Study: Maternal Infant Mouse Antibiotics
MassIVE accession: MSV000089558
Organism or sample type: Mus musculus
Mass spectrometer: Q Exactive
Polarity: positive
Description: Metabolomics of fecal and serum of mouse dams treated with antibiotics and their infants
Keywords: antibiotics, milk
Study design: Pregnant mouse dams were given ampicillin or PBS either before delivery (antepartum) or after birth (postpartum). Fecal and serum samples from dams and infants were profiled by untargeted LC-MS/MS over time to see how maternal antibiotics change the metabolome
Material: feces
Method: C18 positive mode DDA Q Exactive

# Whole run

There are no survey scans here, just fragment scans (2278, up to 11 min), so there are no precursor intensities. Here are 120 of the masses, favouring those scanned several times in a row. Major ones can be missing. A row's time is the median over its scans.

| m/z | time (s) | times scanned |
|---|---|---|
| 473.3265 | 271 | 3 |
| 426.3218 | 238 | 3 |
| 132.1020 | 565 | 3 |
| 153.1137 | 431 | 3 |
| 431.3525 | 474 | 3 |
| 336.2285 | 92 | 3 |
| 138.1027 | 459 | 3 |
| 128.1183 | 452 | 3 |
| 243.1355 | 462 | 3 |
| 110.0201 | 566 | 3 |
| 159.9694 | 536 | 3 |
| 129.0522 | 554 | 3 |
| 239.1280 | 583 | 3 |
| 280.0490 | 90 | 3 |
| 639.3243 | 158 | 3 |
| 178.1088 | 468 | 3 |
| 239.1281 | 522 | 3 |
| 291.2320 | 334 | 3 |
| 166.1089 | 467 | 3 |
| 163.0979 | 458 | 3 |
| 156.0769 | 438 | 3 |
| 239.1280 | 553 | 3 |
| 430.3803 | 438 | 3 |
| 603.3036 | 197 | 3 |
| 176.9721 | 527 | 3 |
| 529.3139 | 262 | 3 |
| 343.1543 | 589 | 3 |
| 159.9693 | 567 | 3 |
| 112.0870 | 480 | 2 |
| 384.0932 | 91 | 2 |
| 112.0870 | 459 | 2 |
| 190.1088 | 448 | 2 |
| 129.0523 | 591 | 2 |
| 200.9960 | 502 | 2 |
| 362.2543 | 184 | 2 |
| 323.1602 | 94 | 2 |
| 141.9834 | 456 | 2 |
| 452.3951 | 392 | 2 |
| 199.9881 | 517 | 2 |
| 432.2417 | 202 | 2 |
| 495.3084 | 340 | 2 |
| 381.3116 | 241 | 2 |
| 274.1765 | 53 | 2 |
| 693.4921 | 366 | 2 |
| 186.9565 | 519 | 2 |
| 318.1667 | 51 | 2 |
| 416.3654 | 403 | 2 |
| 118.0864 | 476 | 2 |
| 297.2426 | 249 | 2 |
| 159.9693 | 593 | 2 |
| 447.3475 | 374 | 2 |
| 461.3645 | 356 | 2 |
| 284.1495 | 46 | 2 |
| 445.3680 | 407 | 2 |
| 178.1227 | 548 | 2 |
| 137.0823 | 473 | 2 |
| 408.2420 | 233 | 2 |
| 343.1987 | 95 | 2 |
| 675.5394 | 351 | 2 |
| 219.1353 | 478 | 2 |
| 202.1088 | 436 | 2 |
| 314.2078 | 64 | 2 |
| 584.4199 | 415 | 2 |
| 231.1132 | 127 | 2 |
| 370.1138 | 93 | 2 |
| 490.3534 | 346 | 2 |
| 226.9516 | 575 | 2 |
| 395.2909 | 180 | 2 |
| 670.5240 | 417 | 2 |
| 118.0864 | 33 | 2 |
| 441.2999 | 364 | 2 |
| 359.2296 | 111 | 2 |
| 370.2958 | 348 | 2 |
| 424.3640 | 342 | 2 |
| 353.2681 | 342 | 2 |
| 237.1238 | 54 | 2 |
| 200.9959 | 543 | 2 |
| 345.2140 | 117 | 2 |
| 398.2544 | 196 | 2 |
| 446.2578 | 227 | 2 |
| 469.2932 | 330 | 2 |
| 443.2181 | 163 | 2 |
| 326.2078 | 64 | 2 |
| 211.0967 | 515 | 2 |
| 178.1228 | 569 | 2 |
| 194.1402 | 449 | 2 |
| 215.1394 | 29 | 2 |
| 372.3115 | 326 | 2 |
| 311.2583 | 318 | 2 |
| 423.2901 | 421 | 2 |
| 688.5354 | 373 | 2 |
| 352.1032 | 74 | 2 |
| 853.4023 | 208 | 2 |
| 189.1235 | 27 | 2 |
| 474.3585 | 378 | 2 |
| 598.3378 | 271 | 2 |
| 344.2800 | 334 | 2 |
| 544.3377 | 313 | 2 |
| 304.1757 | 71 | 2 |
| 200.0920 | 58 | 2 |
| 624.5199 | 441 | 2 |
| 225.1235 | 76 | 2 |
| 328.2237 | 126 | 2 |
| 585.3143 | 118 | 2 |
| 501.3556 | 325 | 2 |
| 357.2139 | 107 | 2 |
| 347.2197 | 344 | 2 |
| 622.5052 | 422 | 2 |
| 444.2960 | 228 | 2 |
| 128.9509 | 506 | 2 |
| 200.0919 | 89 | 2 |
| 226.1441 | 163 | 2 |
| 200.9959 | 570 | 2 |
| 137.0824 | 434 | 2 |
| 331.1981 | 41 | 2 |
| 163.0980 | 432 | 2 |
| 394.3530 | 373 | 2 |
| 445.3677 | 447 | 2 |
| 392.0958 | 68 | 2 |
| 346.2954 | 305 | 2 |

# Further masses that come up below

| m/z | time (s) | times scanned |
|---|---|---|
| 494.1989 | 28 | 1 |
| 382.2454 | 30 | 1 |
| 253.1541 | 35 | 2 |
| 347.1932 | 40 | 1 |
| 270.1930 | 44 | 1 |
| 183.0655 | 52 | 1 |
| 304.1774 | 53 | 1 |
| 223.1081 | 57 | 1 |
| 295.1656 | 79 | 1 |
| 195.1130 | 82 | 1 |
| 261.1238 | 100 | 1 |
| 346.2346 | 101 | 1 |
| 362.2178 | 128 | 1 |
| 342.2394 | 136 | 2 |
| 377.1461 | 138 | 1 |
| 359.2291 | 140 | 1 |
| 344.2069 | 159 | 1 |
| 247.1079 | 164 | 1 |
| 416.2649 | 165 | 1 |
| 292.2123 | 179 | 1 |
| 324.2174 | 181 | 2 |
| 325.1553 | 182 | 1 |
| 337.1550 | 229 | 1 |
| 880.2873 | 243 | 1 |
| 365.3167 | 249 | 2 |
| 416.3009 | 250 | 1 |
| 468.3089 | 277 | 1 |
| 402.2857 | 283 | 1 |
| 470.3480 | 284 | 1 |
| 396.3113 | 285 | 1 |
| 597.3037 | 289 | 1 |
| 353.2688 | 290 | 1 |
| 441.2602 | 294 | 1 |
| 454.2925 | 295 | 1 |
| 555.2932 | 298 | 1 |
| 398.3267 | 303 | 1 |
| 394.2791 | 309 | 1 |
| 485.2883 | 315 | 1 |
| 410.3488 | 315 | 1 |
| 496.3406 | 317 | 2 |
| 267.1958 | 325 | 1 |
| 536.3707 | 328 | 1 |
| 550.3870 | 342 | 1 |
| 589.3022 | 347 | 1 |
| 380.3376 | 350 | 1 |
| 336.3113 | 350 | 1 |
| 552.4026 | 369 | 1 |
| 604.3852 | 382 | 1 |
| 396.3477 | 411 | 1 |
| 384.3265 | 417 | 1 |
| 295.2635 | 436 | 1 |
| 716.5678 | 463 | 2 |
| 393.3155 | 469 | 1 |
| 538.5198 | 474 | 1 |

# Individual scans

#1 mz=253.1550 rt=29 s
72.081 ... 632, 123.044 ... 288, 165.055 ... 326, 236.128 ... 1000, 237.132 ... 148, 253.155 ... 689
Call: [M+H]+ of C13H20N2O3, probably N-(4-aminobutyl)-3-(3,4-dihydroxyphenyl)propanimidic acid, NCCCCNC(=O)CCc1ccc(O)c(O)c1. Likely class: Phenols.
Ranked candidates for C13H20N2O3 [M+H]+:
N-(4-aminobutyl)-3-(3,4-dihydroxyphenyl)propanimidic acid, NCCCCNC(=O)CCc1ccc(O)c(O)c1, p=0.74
something else, p=0.26
Peaks:
72.081 = C4H10N+ (*CCCCN)
123.044 = C7H7O2+ (*Cc1ccc(O)c(O)c1)
165.055 = C9H9O3+ (*C(=O)CCc1ccc(O)c(O)c1)
236.128 = C13H18NO3+ loss of NH3
253.155 = C13H21N2O3+ (precursor)

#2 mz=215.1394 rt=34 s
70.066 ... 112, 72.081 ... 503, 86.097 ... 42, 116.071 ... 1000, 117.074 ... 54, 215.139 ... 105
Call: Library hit: Valylproline; C10H18N2O3; [M+H]+; CC(C)C(N)C(=O)N1CCCC1C(=O)O. Belongs to Organic acids and derivatives > Carboxylic acids and derivatives.
Peaks:
70.066 = C4H8N+ pyrrolinium (proline/pyrrolidine immonium)
72.081 = C4H10N+ valine immonium
86.097 = C5H12N+
116.071 = C5H10NO2+ (*N1CCCC1C(=O)O)
215.139 = C10H19N2O3+ (precursor)

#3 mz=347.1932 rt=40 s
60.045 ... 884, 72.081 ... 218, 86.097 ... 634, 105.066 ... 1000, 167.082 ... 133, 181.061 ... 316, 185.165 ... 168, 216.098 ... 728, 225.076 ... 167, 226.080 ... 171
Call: [M+H]+ of C14H26N4O6; a weak lead is Ser-Gln-Ile, CCC(C)C(NC(=O)C(CCC(N)=O)NC(=O)C(N)CO)C(=O)O or something close to it. Likely class: Carboxylic acids and derivatives.
Ranked candidates for C14H26N4O6 [M+H]+:
Ser-Gln-Ile, CCC(C)C(NC(=O)C(CCC(N)=O)NC(=O)C(N)CO)C(=O)O, p=0.13
Ser-Gln-Leu, CC(C)CC(NC(=O)C(CCC(N)=O)NC(=O)C(N)CO)C(=O)O, p=0.10
something else, p=0.77
Peaks:
60.045 = C2H6NO+
72.081 = C4H10N+
86.097 = C5H12N+
105.066 = C3H9N2O2+
167.082 = C8H11N2O2+
181.061 = C8H9N2O3+
185.165 = C10H21N2O+
216.098 = C8H14N3O4+
225.076 = C11H13O5+

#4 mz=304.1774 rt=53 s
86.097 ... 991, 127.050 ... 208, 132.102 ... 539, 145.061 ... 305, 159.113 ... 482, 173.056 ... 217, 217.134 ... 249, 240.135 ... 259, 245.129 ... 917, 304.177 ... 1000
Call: [M+H]+ of C15H21N5O2; a weak lead is N=C(N)NCCCC1NC(=O)C(Cc2ccccc2)NC1=O or something close to it. Likely class: Carboxylic acids and derivatives.
Peaks:
86.097 = C5H12N+
127.050 = C5H7N2O2+
132.102 = C6H14NO2+
159.113 = C7H15N2O2+
217.134 = C13H17N2O+ loss of C2H5N3O
245.129 = C14H17N2O2+ loss of CH5N3
304.177 = C15H22N5O2+ (precursor)

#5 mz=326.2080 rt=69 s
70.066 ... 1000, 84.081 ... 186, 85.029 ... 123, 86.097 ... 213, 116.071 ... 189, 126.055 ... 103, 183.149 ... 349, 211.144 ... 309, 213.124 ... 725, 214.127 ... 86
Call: [M+H]+ of C16H27N3O4; a weak lead is Ile-Pro-Pro, CCC(C)C(N)C(=O)N1CCCC1C(=O)N1CCCC1C(=O)O or something close to it. Likely class: Polypeptides.
Peaks:
70.066 = C4H8N+
84.081 = C5H10N+
85.029 = C4H5O2+
86.097 = C5H12N+
116.071 = C5H10NO2+
126.055 = C6H8NO2+
183.149 = C10H19N2O+
211.144 = C11H19N2O2+
213.124 = C10H17N2O3+

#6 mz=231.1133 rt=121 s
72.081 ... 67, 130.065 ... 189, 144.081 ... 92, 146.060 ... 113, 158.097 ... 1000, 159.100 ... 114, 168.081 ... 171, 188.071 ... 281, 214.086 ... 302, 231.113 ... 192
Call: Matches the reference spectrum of Tetrahydroharman-3-carboxylic acid. Formula C13H14N2O2, ion [M+H]+, structure c1ccc2[nH]c3c(c2c1)CC(C(=O)O)NC3C. (Alkaloids and derivatives > Harmala alkaloids).
Peaks:
130.065 = C9H8N+ indolylmethyl (quinolinium)
144.081 = C10H10N+ loss of C3H5NO2
146.060 = C9H8NO+ loss of C4H7NO
158.097 = C11H12N+ loss of C2H3NO2
168.081 = C12H10N+ loss of CH5NO2
188.071 = C11H10NO2+ loss of C2H5N
214.086 = C13H12NO2+ loss of NH3
231.113 = C13H15N2O2+ (precursor)

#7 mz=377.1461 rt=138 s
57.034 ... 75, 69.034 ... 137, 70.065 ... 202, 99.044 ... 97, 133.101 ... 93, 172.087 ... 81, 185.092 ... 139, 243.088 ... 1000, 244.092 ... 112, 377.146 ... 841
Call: Tentative: Riboflavin (C17H20N4O6, [M+H]+), OCC(O)C(O)C(O)Cn1c2nc(=O)nc(O)c-2nc2cc(C)c(C)cc21, or a close isomer. Belongs to Organoheterocyclic compounds / Pteridines and derivatives.
Peaks:
57.034 = C3H5O+
69.034 = C4H5O+
99.044 = C5H7O2+
172.087 = C10H10N3+
243.088 = C12H11N4O2+
377.146 = C17H21N4O6+ (precursor)

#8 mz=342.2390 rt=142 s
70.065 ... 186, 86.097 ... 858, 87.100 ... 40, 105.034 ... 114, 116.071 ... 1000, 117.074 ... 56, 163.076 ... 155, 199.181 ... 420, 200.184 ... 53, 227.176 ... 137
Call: [M+H]+ of C17H31N3O4; a weak lead is Ile-Ile-Pro, CCC(C)C(N)C(=O)NC(C(=O)N1CCCC1C(=O)O)C(C)CC or something close to it. Likely class: Carboxylic acids and derivatives.
Ranked candidates for C17H31N3O4 [M+H]+:
Ile-Ile-Pro, CCC(C)C(N)C(=O)NC(C(=O)N1CCCC1C(=O)O)C(C)CC, p=0.25
Ile-Leu-Pro, CCC(C)C(N)C(=O)NC(CC(C)C)C(=O)N1CCCC1C(=O)O, p=0.08
Leu-Ile-Pro, CCC(C)C(NC(=O)C(N)CC(C)C)C(=O)N1CCCC1C(=O)O, p=0.05
Leu-Leu-Pro, CC(C)CC(N)C(=O)NC(CC(C)C)C(=O)N1CCCC1C(=O)O, p=0.05
something else, p=0.57
Peaks:
70.065 = C4H8N+
86.097 = C5H12N+
105.034 = C7H5O+
116.071 = C5H10NO2+
163.076 = C10H11O2+
199.181 = C11H23N2O+
227.176 = C12H23N2O2+

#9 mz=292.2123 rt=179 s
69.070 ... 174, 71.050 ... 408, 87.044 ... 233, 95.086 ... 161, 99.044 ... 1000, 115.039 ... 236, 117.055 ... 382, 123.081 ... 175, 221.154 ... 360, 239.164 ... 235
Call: A weak lead: FA 14:1;O3, C14H26O5, [M+NH4]+.
Peaks:
69.070 = C5H9+
71.050 = C4H7O+
87.044 = C4H7O2+
95.086 = C7H11+
99.044 = C5H7O2+
115.039 = C5H7O3+
117.055 = C5H9O3+
123.081 = C8H11O+
221.154 = C14H21O2+
239.164 = C14H23O3+ loss of 2 H2O + NH3

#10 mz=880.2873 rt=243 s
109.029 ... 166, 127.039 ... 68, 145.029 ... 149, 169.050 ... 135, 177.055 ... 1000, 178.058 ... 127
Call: [M+NH4]+ of C40H46O21; a weak lead is COc1cc(C=CC(=O)OCC2OC(COC(C)=O)(OC3OC(COC(C)=O)C(O)C(OC(C)=O)C3OC(C)=O)C(OC(=O)C=Cc3ccc(O)c(OC)c3)C2O)ccc1O or something close to it. Likely class: Carboxylic acids and derivatives.
Peaks:
109.029 = C6H5O2+
127.039 = C6H7O3+
145.029 = C9H5O2+
169.050 = C8H9O4+
177.055 = C10H9O3+

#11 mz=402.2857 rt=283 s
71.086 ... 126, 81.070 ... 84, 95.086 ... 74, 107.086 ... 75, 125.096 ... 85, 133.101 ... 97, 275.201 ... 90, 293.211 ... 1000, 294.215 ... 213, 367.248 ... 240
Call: A weak lead: MG 18:3;O2, C21H36O6, [M+NH4]+.
Peaks:
71.086 = C5H11+
81.070 = C6H9+
95.086 = C7H11+
107.086 = C8H11+
125.096 = C8H13O+
133.101 = C10H13+
275.201 = C18H27O2+
293.211 = C18H29O3+
367.248 = C21H35O5+ loss of H2O + NH3

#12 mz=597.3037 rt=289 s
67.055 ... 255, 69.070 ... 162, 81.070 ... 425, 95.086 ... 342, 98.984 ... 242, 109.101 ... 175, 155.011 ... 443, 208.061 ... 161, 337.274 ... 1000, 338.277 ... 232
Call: A weak lead: LPI 18:2, C27H49O12P, [M+H]+.
Peaks:
67.055 = C5H7+
69.070 = C5H9+
81.070 = C6H9+
95.086 = C7H11+
98.984 = H4O4P+
109.101 = C8H13+
155.011 = C3H8O5P+
337.274 = C21H37O3+

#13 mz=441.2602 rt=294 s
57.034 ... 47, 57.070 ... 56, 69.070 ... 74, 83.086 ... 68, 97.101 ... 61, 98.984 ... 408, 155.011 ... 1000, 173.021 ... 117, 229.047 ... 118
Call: A weak lead: LPG O-14:1, C20H41O8P, [M+H]+.
Peaks:
57.034 = C3H5O+
57.070 = C4H9+
69.070 = C5H9+
83.086 = C6H11+
97.101 = C7H13+
98.984 = H4O4P+
155.011 = C3H8O5P+
173.021 = C3H10O6P+
229.047 = C6H14O7P+

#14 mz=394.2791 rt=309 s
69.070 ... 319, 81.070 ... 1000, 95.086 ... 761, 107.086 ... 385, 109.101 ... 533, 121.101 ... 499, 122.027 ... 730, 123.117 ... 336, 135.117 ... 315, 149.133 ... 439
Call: [M+H]+ of C23H39NO2S; best candidate, uncertain: S-geranylgeranyl-cysteine, CC(C)=CCCC(C)=CCCC(C)=CCCC(C)=CCSCC(N)C(=O)O. Likely class: Prenol lipids.
Ranked candidates for C23H39NO2S [M+H]+:
S-geranylgeranyl-cysteine, CC(C)=CCCC(C)=CCCC(C)=CCCC(C)=CCSCC(N)C(=O)O, p=0.59
CC(C)=CCCC(C)=CCC(C=C(C)CCC=C(C)C)SCC(N)C(=O)O, p=0.06
CC(C)=CCCC(C)=CCCC(C)=CCCC(C)=CCNC(CS)C(=O)O, p=0.05
CC(C)=CCCC(C)=CCCC(C)=CCCC(C)=CCOC(=O)C(N)CS, p=0.03
something else, p=0.27
Peaks:
69.070 = C5H9+
81.070 = C6H9+
95.086 = C7H11+
107.086 = C8H11+
109.101 = C8H13+
122.027 = C3H8NO2S+
123.117 = C9H15+
135.117 = C10H15+
149.133 = C11H17+

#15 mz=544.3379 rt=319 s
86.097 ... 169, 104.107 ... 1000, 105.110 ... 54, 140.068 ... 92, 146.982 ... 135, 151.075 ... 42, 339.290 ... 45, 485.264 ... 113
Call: [M+Na]+ of C26H52NO7P. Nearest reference: LPC 18:1; the fit is partial. Belongs to lysophosphatidylcholine.
Peaks:
86.097 = C5H12N+
104.107 = C5H14NO+
146.982 = C2H5NaO4P+
339.290 = C21H39O3+
485.264 = C23H43NaO7P+ loss of C3H9N

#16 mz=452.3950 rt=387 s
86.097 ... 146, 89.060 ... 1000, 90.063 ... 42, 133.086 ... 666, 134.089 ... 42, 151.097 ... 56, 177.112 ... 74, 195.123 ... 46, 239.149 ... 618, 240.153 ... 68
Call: Likely CCCCCCCCCCCCCCOCCOCCOCCOCCOCCO or a close isomer (C24H50O6, [M+NH4]+). Likely class: Organooxygen compounds.
Peaks:
151.097 = C6H15O4+
195.123 = C8H19O5+
239.149 = C10H23O6+

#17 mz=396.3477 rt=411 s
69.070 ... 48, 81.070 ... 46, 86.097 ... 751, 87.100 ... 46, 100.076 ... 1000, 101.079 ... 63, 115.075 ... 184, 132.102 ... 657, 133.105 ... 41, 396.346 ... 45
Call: A weak lead: FA 18:1 amide of leucine, C24H45NO3, [M+H]+.
Peaks:
69.070 = C5H9+
81.070 = C6H9+
86.097 = C5H12N+
100.076 = C5H10NO+
115.075 = C6H11O2+
132.102 = C6H14NO2+
396.346 = C24H46NO3+ (precursor)

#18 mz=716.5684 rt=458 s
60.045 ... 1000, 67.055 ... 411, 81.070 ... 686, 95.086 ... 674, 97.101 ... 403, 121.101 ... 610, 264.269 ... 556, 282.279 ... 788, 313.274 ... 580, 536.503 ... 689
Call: [M+H]+ of HexCer 34:1;O3, C40H77NO9.
Peaks:
60.045 = C2H6NO+
67.055 = C5H7+
81.070 = C6H9+
95.086 = C7H11+
97.101 = C7H13+
264.269 = C18H34N+
282.279 = C18H36NO+
313.274 = C19H37O3+
536.503 = C34H66NO3+

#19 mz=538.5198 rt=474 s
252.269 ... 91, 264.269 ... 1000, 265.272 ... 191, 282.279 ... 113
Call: Fragments are those of a ceramide. Mass fits Cer 18:1;O2/16:0, C34H67NO3, as [M+H]+. Double-bond positions are not determined.
Peaks:
252.269 = C17H34N+
264.269 = C18H34N+
282.279 = C18H36NO+

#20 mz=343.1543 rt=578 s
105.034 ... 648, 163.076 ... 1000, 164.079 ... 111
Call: [M+H]+ of C20H22O5; best candidate, uncertain: Di(propylene glycol) dibenzoate, CC(COCC(C)OC(=O)c1ccccc1)OC(=O)c1ccccc1. Likely class: Benzene and substituted derivatives.
Ranked candidates for C20H22O5 [M+H]+:
Di(propylene glycol) dibenzoate, CC(COCC(C)OC(=O)c1ccccc1)OC(=O)c1ccccc1, p=0.61
2-(2-benzoyloxypropoxy)propyl benzoate, CC(COC(=O)c1ccccc1)OCC(C)OC(=O)c1ccccc1, p=0.11
3-(3-benzoyloxypropoxy)propyl benzoate, O=C(OCCCOCCCOC(=O)c1ccccc1)c1ccccc1, p=0.10
2-(1-benzoyloxypropan-2-yloxy)propyl benzoate, CC(COC(=O)c1ccccc1)OC(C)COC(=O)c1ccccc1, p=0.09
something else, p=0.09
Peaks:
105.034 = C7H5O+
163.076 = C10H11O2+

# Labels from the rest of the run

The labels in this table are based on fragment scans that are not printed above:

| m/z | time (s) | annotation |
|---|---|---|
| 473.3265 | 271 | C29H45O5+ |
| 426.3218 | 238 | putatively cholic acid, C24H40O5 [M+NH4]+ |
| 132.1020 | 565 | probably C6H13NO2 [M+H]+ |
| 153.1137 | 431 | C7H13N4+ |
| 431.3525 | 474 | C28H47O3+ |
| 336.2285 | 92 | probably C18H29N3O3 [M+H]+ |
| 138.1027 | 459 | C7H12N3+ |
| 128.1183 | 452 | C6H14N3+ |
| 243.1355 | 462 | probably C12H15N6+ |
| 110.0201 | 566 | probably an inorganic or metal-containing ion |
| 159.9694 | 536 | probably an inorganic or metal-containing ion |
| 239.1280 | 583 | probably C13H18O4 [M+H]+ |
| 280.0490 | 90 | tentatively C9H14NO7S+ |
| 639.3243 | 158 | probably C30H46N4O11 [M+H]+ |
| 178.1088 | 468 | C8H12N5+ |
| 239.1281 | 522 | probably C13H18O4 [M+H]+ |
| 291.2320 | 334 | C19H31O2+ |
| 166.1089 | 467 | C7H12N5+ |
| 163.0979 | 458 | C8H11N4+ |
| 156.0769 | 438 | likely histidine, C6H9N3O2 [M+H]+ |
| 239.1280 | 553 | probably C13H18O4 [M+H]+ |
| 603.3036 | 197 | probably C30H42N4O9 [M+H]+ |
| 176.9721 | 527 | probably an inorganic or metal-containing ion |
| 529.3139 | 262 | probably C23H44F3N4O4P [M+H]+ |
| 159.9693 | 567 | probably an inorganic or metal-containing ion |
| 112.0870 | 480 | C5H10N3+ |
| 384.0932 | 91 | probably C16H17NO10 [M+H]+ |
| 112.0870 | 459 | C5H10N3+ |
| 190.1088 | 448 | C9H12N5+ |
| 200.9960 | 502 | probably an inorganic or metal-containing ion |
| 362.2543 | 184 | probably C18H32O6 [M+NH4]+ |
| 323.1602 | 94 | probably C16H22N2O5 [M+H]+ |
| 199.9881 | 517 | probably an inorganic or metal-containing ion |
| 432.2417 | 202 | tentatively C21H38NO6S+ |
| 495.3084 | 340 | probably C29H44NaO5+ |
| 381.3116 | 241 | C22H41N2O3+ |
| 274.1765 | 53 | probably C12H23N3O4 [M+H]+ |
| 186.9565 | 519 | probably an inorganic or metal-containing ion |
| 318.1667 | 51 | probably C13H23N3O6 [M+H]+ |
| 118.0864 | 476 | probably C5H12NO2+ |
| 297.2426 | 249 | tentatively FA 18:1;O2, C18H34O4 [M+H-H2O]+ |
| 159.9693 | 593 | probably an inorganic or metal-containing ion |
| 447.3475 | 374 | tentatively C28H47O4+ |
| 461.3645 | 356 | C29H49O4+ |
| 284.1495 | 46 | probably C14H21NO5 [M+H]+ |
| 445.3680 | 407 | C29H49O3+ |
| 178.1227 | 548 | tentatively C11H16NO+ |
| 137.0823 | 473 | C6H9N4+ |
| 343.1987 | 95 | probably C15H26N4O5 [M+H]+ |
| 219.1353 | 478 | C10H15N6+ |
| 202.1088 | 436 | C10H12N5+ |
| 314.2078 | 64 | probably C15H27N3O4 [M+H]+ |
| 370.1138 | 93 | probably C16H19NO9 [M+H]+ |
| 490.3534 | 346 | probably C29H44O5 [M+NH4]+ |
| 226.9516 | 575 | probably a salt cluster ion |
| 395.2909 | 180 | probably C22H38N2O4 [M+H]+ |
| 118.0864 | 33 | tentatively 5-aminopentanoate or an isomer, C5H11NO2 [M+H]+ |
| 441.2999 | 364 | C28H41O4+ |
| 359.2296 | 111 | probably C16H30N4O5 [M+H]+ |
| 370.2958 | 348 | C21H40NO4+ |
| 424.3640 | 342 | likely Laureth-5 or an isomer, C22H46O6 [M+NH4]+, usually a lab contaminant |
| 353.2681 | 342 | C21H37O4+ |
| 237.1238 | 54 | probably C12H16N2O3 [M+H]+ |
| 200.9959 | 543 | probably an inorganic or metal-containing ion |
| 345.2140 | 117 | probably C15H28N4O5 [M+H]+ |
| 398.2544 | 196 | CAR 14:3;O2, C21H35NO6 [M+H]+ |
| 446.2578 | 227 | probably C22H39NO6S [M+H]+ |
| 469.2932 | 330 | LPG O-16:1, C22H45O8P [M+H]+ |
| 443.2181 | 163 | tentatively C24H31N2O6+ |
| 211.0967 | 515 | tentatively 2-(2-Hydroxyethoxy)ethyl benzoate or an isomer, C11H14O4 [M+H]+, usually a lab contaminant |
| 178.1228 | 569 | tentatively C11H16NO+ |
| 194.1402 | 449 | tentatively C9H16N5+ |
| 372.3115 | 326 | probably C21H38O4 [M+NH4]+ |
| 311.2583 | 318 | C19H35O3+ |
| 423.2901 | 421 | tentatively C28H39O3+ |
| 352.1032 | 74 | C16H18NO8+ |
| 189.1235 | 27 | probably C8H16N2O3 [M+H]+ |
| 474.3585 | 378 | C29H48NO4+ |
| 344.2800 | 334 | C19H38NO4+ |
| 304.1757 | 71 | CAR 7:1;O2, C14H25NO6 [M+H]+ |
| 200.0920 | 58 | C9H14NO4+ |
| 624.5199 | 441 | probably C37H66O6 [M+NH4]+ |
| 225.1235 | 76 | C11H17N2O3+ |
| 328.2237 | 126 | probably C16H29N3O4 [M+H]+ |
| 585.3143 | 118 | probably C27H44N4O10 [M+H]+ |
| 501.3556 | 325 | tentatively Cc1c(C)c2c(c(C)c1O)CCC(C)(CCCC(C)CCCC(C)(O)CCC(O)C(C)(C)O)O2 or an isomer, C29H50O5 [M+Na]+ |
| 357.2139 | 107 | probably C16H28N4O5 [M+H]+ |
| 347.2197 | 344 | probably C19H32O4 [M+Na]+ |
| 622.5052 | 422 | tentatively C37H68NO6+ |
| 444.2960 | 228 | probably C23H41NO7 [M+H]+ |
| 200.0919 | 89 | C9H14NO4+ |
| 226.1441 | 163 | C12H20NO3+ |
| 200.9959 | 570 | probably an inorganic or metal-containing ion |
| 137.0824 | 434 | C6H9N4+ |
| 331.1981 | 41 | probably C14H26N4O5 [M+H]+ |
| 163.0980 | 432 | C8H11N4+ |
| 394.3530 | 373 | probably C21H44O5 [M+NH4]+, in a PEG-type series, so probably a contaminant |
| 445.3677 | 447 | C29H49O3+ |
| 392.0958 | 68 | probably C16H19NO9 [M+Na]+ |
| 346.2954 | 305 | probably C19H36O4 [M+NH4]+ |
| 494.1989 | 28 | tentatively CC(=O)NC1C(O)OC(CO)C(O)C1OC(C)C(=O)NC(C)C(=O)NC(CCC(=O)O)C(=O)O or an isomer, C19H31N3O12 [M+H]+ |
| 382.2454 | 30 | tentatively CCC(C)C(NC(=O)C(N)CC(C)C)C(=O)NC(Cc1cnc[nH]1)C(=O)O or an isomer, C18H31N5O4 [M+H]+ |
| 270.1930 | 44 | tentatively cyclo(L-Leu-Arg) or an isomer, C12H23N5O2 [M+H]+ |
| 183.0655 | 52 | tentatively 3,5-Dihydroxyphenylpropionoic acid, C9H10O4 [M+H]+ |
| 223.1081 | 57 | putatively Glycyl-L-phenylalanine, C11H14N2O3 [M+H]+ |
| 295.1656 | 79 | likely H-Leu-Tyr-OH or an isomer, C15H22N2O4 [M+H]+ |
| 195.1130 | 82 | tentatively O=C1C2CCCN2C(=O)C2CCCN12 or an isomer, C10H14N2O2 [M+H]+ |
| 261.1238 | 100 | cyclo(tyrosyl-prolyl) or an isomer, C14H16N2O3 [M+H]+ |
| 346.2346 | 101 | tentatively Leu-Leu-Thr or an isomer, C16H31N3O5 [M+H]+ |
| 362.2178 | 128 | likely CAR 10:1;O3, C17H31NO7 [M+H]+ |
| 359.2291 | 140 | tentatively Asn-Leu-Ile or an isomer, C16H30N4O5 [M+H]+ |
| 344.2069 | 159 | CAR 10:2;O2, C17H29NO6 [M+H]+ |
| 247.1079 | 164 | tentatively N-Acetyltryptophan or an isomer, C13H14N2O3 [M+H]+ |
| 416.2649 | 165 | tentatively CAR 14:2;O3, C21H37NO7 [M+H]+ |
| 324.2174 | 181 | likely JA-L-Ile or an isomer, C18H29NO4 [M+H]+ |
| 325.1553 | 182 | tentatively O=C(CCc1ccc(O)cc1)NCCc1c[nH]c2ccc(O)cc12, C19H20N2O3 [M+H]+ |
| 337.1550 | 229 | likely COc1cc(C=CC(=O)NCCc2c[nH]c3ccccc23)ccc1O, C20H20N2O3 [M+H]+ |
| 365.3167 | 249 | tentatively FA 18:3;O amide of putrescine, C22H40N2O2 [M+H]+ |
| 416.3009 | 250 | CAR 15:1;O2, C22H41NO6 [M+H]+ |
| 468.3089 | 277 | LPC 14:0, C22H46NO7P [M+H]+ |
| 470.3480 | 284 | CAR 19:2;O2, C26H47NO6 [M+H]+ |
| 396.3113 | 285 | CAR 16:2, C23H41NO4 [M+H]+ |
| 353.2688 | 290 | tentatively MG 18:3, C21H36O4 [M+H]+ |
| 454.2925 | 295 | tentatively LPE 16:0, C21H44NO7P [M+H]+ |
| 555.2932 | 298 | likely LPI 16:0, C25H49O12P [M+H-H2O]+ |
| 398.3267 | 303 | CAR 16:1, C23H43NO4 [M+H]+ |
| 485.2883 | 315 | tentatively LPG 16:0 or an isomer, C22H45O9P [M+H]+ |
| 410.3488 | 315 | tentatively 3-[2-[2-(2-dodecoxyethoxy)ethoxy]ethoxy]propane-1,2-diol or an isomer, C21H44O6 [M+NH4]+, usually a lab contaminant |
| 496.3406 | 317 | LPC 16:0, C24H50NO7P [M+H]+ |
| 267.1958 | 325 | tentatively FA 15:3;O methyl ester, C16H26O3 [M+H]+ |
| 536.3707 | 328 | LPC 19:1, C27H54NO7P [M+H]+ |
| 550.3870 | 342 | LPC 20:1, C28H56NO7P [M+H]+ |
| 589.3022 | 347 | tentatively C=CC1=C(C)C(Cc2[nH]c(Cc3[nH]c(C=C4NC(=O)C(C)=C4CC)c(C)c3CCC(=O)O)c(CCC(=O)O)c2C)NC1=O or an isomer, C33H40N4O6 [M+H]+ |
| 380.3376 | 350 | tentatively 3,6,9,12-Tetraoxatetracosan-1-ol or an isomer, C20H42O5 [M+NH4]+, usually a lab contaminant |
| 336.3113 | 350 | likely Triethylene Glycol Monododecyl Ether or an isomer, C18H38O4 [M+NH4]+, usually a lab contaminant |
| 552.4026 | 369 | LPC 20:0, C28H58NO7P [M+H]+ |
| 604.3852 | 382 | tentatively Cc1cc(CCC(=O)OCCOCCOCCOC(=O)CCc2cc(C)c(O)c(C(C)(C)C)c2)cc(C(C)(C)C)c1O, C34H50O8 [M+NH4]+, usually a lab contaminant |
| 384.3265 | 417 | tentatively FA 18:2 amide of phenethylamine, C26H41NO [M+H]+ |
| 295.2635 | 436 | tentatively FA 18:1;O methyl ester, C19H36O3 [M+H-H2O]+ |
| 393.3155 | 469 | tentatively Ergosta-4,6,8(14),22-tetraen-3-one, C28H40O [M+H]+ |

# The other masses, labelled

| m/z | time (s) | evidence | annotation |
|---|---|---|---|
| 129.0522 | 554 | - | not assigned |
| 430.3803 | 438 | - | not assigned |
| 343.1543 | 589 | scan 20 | tentatively Di(propylene glycol) dibenzoate, C20H22O5 [M+H]+, usually a lab contaminant |
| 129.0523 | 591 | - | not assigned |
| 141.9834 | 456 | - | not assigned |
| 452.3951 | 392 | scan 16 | likely CCCCCCCCCCCCCCOCCOCCOCCOCCOCCO or an isomer, C24H50O6 [M+NH4]+, usually a lab contaminant |
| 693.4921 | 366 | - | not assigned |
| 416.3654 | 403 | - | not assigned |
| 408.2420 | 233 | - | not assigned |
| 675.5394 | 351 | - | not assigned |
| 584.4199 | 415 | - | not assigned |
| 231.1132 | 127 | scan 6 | putatively Tetrahydroharman-3-carboxylic acid, C13H14N2O2 [M+H]+ |
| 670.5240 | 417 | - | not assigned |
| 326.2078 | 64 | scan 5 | tentatively Ile-Pro-Pro or an isomer, C16H27N3O4 [M+H]+ |
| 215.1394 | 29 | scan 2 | putatively Valylproline, C10H18N2O3 [M+H]+ |
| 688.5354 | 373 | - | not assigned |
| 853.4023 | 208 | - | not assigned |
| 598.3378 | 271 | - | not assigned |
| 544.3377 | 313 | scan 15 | tentatively LPC 18:1 or an isomer, C26H52NO7P [M+Na]+ |
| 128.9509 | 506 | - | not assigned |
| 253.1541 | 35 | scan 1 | likely N-(4-aminobutyl)-3-(3,4-dihydroxyphenyl)propanimidic acid, C13H20N2O3 [M+H]+ |
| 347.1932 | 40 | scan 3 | tentatively Ser-Gln-Ile or an isomer, C14H26N4O6 [M+H]+ |
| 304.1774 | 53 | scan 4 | tentatively N=C(N)NCCCC1NC(=O)C(Cc2ccccc2)NC1=O or an isomer, C15H21N5O2 [M+H]+ |
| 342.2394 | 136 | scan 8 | tentatively Ile-Ile-Pro or an isomer, C17H31N3O4 [M+H]+ |
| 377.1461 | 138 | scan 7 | tentatively Riboflavin or an isomer, C17H20N4O6 [M+H]+ |
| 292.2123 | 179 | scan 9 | tentatively FA 14:1;O3, C14H26O5 [M+NH4]+ |
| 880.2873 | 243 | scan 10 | tentatively COc1cc(C=CC(=O)OCC2OC(COC(C)=O)(OC3OC(COC(C)=O)C(O)C(OC(C)=O)C3OC(C)=O)C(OC(=O)C=Cc3ccc(O)c(OC)c3)C2O)ccc1O or an isomer, C40H46O21 [M+NH4]+ |
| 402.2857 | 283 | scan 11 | tentatively MG 18:3;O2, C21H36O6 [M+NH4]+ |
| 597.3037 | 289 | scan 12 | tentatively LPI 18:2, C27H49O12P [M+H]+ |
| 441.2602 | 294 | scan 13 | tentatively LPG O-14:1, C20H41O8P [M+H]+ |
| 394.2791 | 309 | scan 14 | tentatively S-geranylgeranyl-cysteine, C23H39NO2S [M+H]+ |
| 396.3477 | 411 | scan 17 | tentatively FA 18:1 amide of leucine, C24H45NO3 [M+H]+ |
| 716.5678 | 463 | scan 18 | HexCer 34:1;O3, C40H77NO9 [M+H]+ |
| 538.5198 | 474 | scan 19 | Cer 18:1;O2/16:0, C34H67NO3 [M+H]+ |

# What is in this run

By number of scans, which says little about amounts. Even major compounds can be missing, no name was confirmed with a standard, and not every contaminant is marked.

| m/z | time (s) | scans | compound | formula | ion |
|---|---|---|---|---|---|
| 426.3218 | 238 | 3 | putatively cholic acid | C24H40O5 | [M+NH4]+ |
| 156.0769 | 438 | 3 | likely histidine | C6H9N3O2 | [M+H]+ |
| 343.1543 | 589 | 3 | tentatively Di(propylene glycol) dibenzoate, usually a lab contaminant | C20H22O5 | [M+H]+ |
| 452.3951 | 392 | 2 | likely CCCCCCCCCCCCCCOCCOCCOCCOCCOCCO or an isomer, usually a lab contaminant | C24H50O6 | [M+NH4]+ |
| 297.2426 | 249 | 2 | tentatively FA 18:1;O2 | C18H34O4 | [M+H-H2O]+ |
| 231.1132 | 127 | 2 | putatively Tetrahydroharman-3-carboxylic acid | C13H14N2O2 | [M+H]+ |
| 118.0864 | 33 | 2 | tentatively 5-aminopentanoate or an isomer | C5H11NO2 | [M+H]+ |
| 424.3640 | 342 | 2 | likely Laureth-5 or an isomer, usually a lab contaminant | C22H46O6 | [M+NH4]+ |
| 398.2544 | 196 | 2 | CAR 14:3;O2 | C21H35NO6 | [M+H]+ |
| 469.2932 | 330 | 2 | LPG O-16:1 | C22H45O8P | [M+H]+ |
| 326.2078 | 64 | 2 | tentatively Ile-Pro-Pro or an isomer | C16H27N3O4 | [M+H]+ |
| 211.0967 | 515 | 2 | tentatively 2-(2-Hydroxyethoxy)ethyl benzoate or an isomer, usually a lab contaminant | C11H14O4 | [M+H]+ |
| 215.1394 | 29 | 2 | putatively Valylproline | C10H18N2O3 | [M+H]+ |
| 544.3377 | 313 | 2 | tentatively LPC 18:1 or an isomer | C26H52NO7P | [M+Na]+ |
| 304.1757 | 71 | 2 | CAR 7:1;O2 | C14H25NO6 | [M+H]+ |
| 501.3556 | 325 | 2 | tentatively Cc1c(C)c2c(c(C)c1O)CCC(C)(CCCC(C)CCCC(C)(O)CCC(O)C(C)(C)O)O2 or an isomer | C29H50O5 | [M+Na]+ |
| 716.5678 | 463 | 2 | HexCer 34:1;O3 | C40H77NO9 | [M+H]+ |
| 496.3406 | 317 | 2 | LPC 16:0 | C24H50NO7P | [M+H]+ |
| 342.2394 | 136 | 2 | tentatively Ile-Ile-Pro or an isomer | C17H31N3O4 | [M+H]+ |
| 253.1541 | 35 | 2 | likely N-(4-aminobutyl)-3-(3,4-dihydroxyphenyl)propanimidic acid | C13H20N2O3 | [M+H]+ |
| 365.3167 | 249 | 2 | tentatively FA 18:3;O amide of putrescine | C22H40N2O2 | [M+H]+ |
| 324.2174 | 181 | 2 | likely JA-L-Ile or an isomer | C18H29NO4 | [M+H]+ |
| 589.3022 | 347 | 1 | tentatively C=CC1=C(C)C(Cc2[nH]c(Cc3[nH]c(C=C4NC(=O)C(C)=C4CC)c(C)c3CCC(=O)O)c(CCC(=O)O)c2C)NC1=O or an isomer | C33H40N4O6 | [M+H]+ |
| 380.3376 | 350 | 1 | tentatively 3,6,9,12-Tetraoxatetracosan-1-ol or an isomer, usually a lab contaminant | C20H42O5 | [M+NH4]+ |
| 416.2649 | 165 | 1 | tentatively CAR 14:2;O3 | C21H37NO7 | [M+H]+ |
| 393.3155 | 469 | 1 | tentatively Ergosta-4,6,8(14),22-tetraen-3-one | C28H40O | [M+H]+ |
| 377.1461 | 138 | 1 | tentatively Riboflavin or an isomer | C17H20N4O6 | [M+H]+ |
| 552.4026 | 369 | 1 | LPC 20:0 | C28H58NO7P | [M+H]+ |
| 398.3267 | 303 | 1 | CAR 16:1 | C23H43NO4 | [M+H]+ |
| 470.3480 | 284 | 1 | CAR 19:2;O2 | C26H47NO6 | [M+H]+ |
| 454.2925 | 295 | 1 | tentatively LPE 16:0 | C21H44NO7P | [M+H]+ |
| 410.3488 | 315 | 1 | tentatively 3-[2-[2-(2-dodecoxyethoxy)ethoxy]ethoxy]propane-1,2-diol or an isomer, usually a lab contaminant | C21H44O6 | [M+NH4]+ |
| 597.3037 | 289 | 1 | tentatively LPI 18:2 | C27H49O12P | [M+H]+ |
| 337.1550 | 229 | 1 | likely COc1cc(C=CC(=O)NCCc2c[nH]c3ccccc23)ccc1O | C20H20N2O3 | [M+H]+ |
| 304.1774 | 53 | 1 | tentatively N=C(N)NCCCC1NC(=O)C(Cc2ccccc2)NC1=O or an isomer | C15H21N5O2 | [M+H]+ |
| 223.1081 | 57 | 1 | putatively Glycyl-L-phenylalanine | C11H14N2O3 | [M+H]+ |
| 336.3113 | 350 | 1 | likely Triethylene Glycol Monododecyl Ether or an isomer, usually a lab contaminant | C18H38O4 | [M+NH4]+ |
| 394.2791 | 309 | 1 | tentatively S-geranylgeranyl-cysteine | C23H39NO2S | [M+H]+ |
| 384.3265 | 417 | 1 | tentatively FA 18:2 amide of phenethylamine | C26H41NO | [M+H]+ |
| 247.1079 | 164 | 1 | tentatively N-Acetyltryptophan or an isomer | C13H14N2O3 | [M+H]+ |
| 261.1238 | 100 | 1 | cyclo(tyrosyl-prolyl) or an isomer | C14H16N2O3 | [M+H]+ |
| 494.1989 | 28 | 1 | tentatively CC(=O)NC1C(O)OC(CO)C(O)C1OC(C)C(=O)NC(C)C(=O)NC(CCC(=O)O)C(=O)O or an isomer | C19H31N3O12 | [M+H]+ |
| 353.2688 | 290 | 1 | tentatively MG 18:3 | C21H36O4 | [M+H]+ |
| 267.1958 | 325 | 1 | tentatively FA 15:3;O methyl ester | C16H26O3 | [M+H]+ |
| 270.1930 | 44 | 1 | tentatively cyclo(L-Leu-Arg) or an isomer | C12H23N5O2 | [M+H]+ |
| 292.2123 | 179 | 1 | tentatively FA 14:1;O3 | C14H26O5 | [M+NH4]+ |
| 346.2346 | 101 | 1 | tentatively Leu-Leu-Thr or an isomer | C16H31N3O5 | [M+H]+ |
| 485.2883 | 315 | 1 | tentatively LPG 16:0 or an isomer | C22H45O9P | [M+H]+ |
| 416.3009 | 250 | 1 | CAR 15:1;O2 | C22H41NO6 | [M+H]+ |
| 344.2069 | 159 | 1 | CAR 10:2;O2 | C17H29NO6 | [M+H]+ |
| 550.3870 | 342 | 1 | LPC 20:1 | C28H56NO7P | [M+H]+ |
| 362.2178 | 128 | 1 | likely CAR 10:1;O3 | C17H31NO7 | [M+H]+ |
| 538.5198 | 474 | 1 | Cer 18:1;O2/16:0 | C34H67NO3 | [M+H]+ |
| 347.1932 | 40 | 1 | tentatively Ser-Gln-Ile or an isomer | C14H26N4O6 | [M+H]+ |
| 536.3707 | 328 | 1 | LPC 19:1 | C27H54NO7P | [M+H]+ |
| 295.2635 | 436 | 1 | tentatively FA 18:1;O methyl ester | C19H36O3 | [M+H-H2O]+ |
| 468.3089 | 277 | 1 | LPC 14:0 | C22H46NO7P | [M+H]+ |
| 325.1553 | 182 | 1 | tentatively O=C(CCc1ccc(O)cc1)NCCc1c[nH]c2ccc(O)cc12 | C19H20N2O3 | [M+H]+ |
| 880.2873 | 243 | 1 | tentatively COc1cc(C=CC(=O)OCC2OC(COC(C)=O)(OC3OC(COC(C)=O)C(O)C(OC(C)=O)C3OC(C)=O)C(OC(=O)C=Cc3ccc(O)c(OC)c3)C2O)ccc1O or an isomer | C40H46O21 | [M+NH4]+ |
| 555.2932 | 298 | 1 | likely LPI 16:0 | C25H49O12P | [M+H-H2O]+ |
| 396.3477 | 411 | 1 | tentatively FA 18:1 amide of leucine | C24H45NO3 | [M+H]+ |
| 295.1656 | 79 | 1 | likely H-Leu-Tyr-OH or an isomer | C15H22N2O4 | [M+H]+ |
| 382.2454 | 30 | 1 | tentatively CCC(C)C(NC(=O)C(N)CC(C)C)C(=O)NC(Cc1cnc[nH]1)C(=O)O or an isomer | C18H31N5O4 | [M+H]+ |
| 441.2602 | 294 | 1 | tentatively LPG O-14:1 | C20H41O8P | [M+H]+ |
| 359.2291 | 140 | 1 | tentatively Asn-Leu-Ile or an isomer | C16H30N4O5 | [M+H]+ |
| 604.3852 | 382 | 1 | tentatively Cc1cc(CCC(=O)OCCOCCOCCOC(=O)CCc2cc(C)c(O)c(C(C)(C)C)c2)cc(C(C)(C)C)c1O, usually a lab contaminant | C34H50O8 | [M+NH4]+ |
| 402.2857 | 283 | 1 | tentatively MG 18:3;O2 | C21H36O6 | [M+NH4]+ |
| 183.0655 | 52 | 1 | tentatively 3,5-Dihydroxyphenylpropionoic acid | C9H10O4 | [M+H]+ |
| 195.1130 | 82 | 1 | tentatively O=C1C2CCCN2C(=O)C2CCCN12 or an isomer | C10H14N2O2 | [M+H]+ |
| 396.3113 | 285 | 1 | CAR 16:2 | C23H41NO4 | [M+H]+ |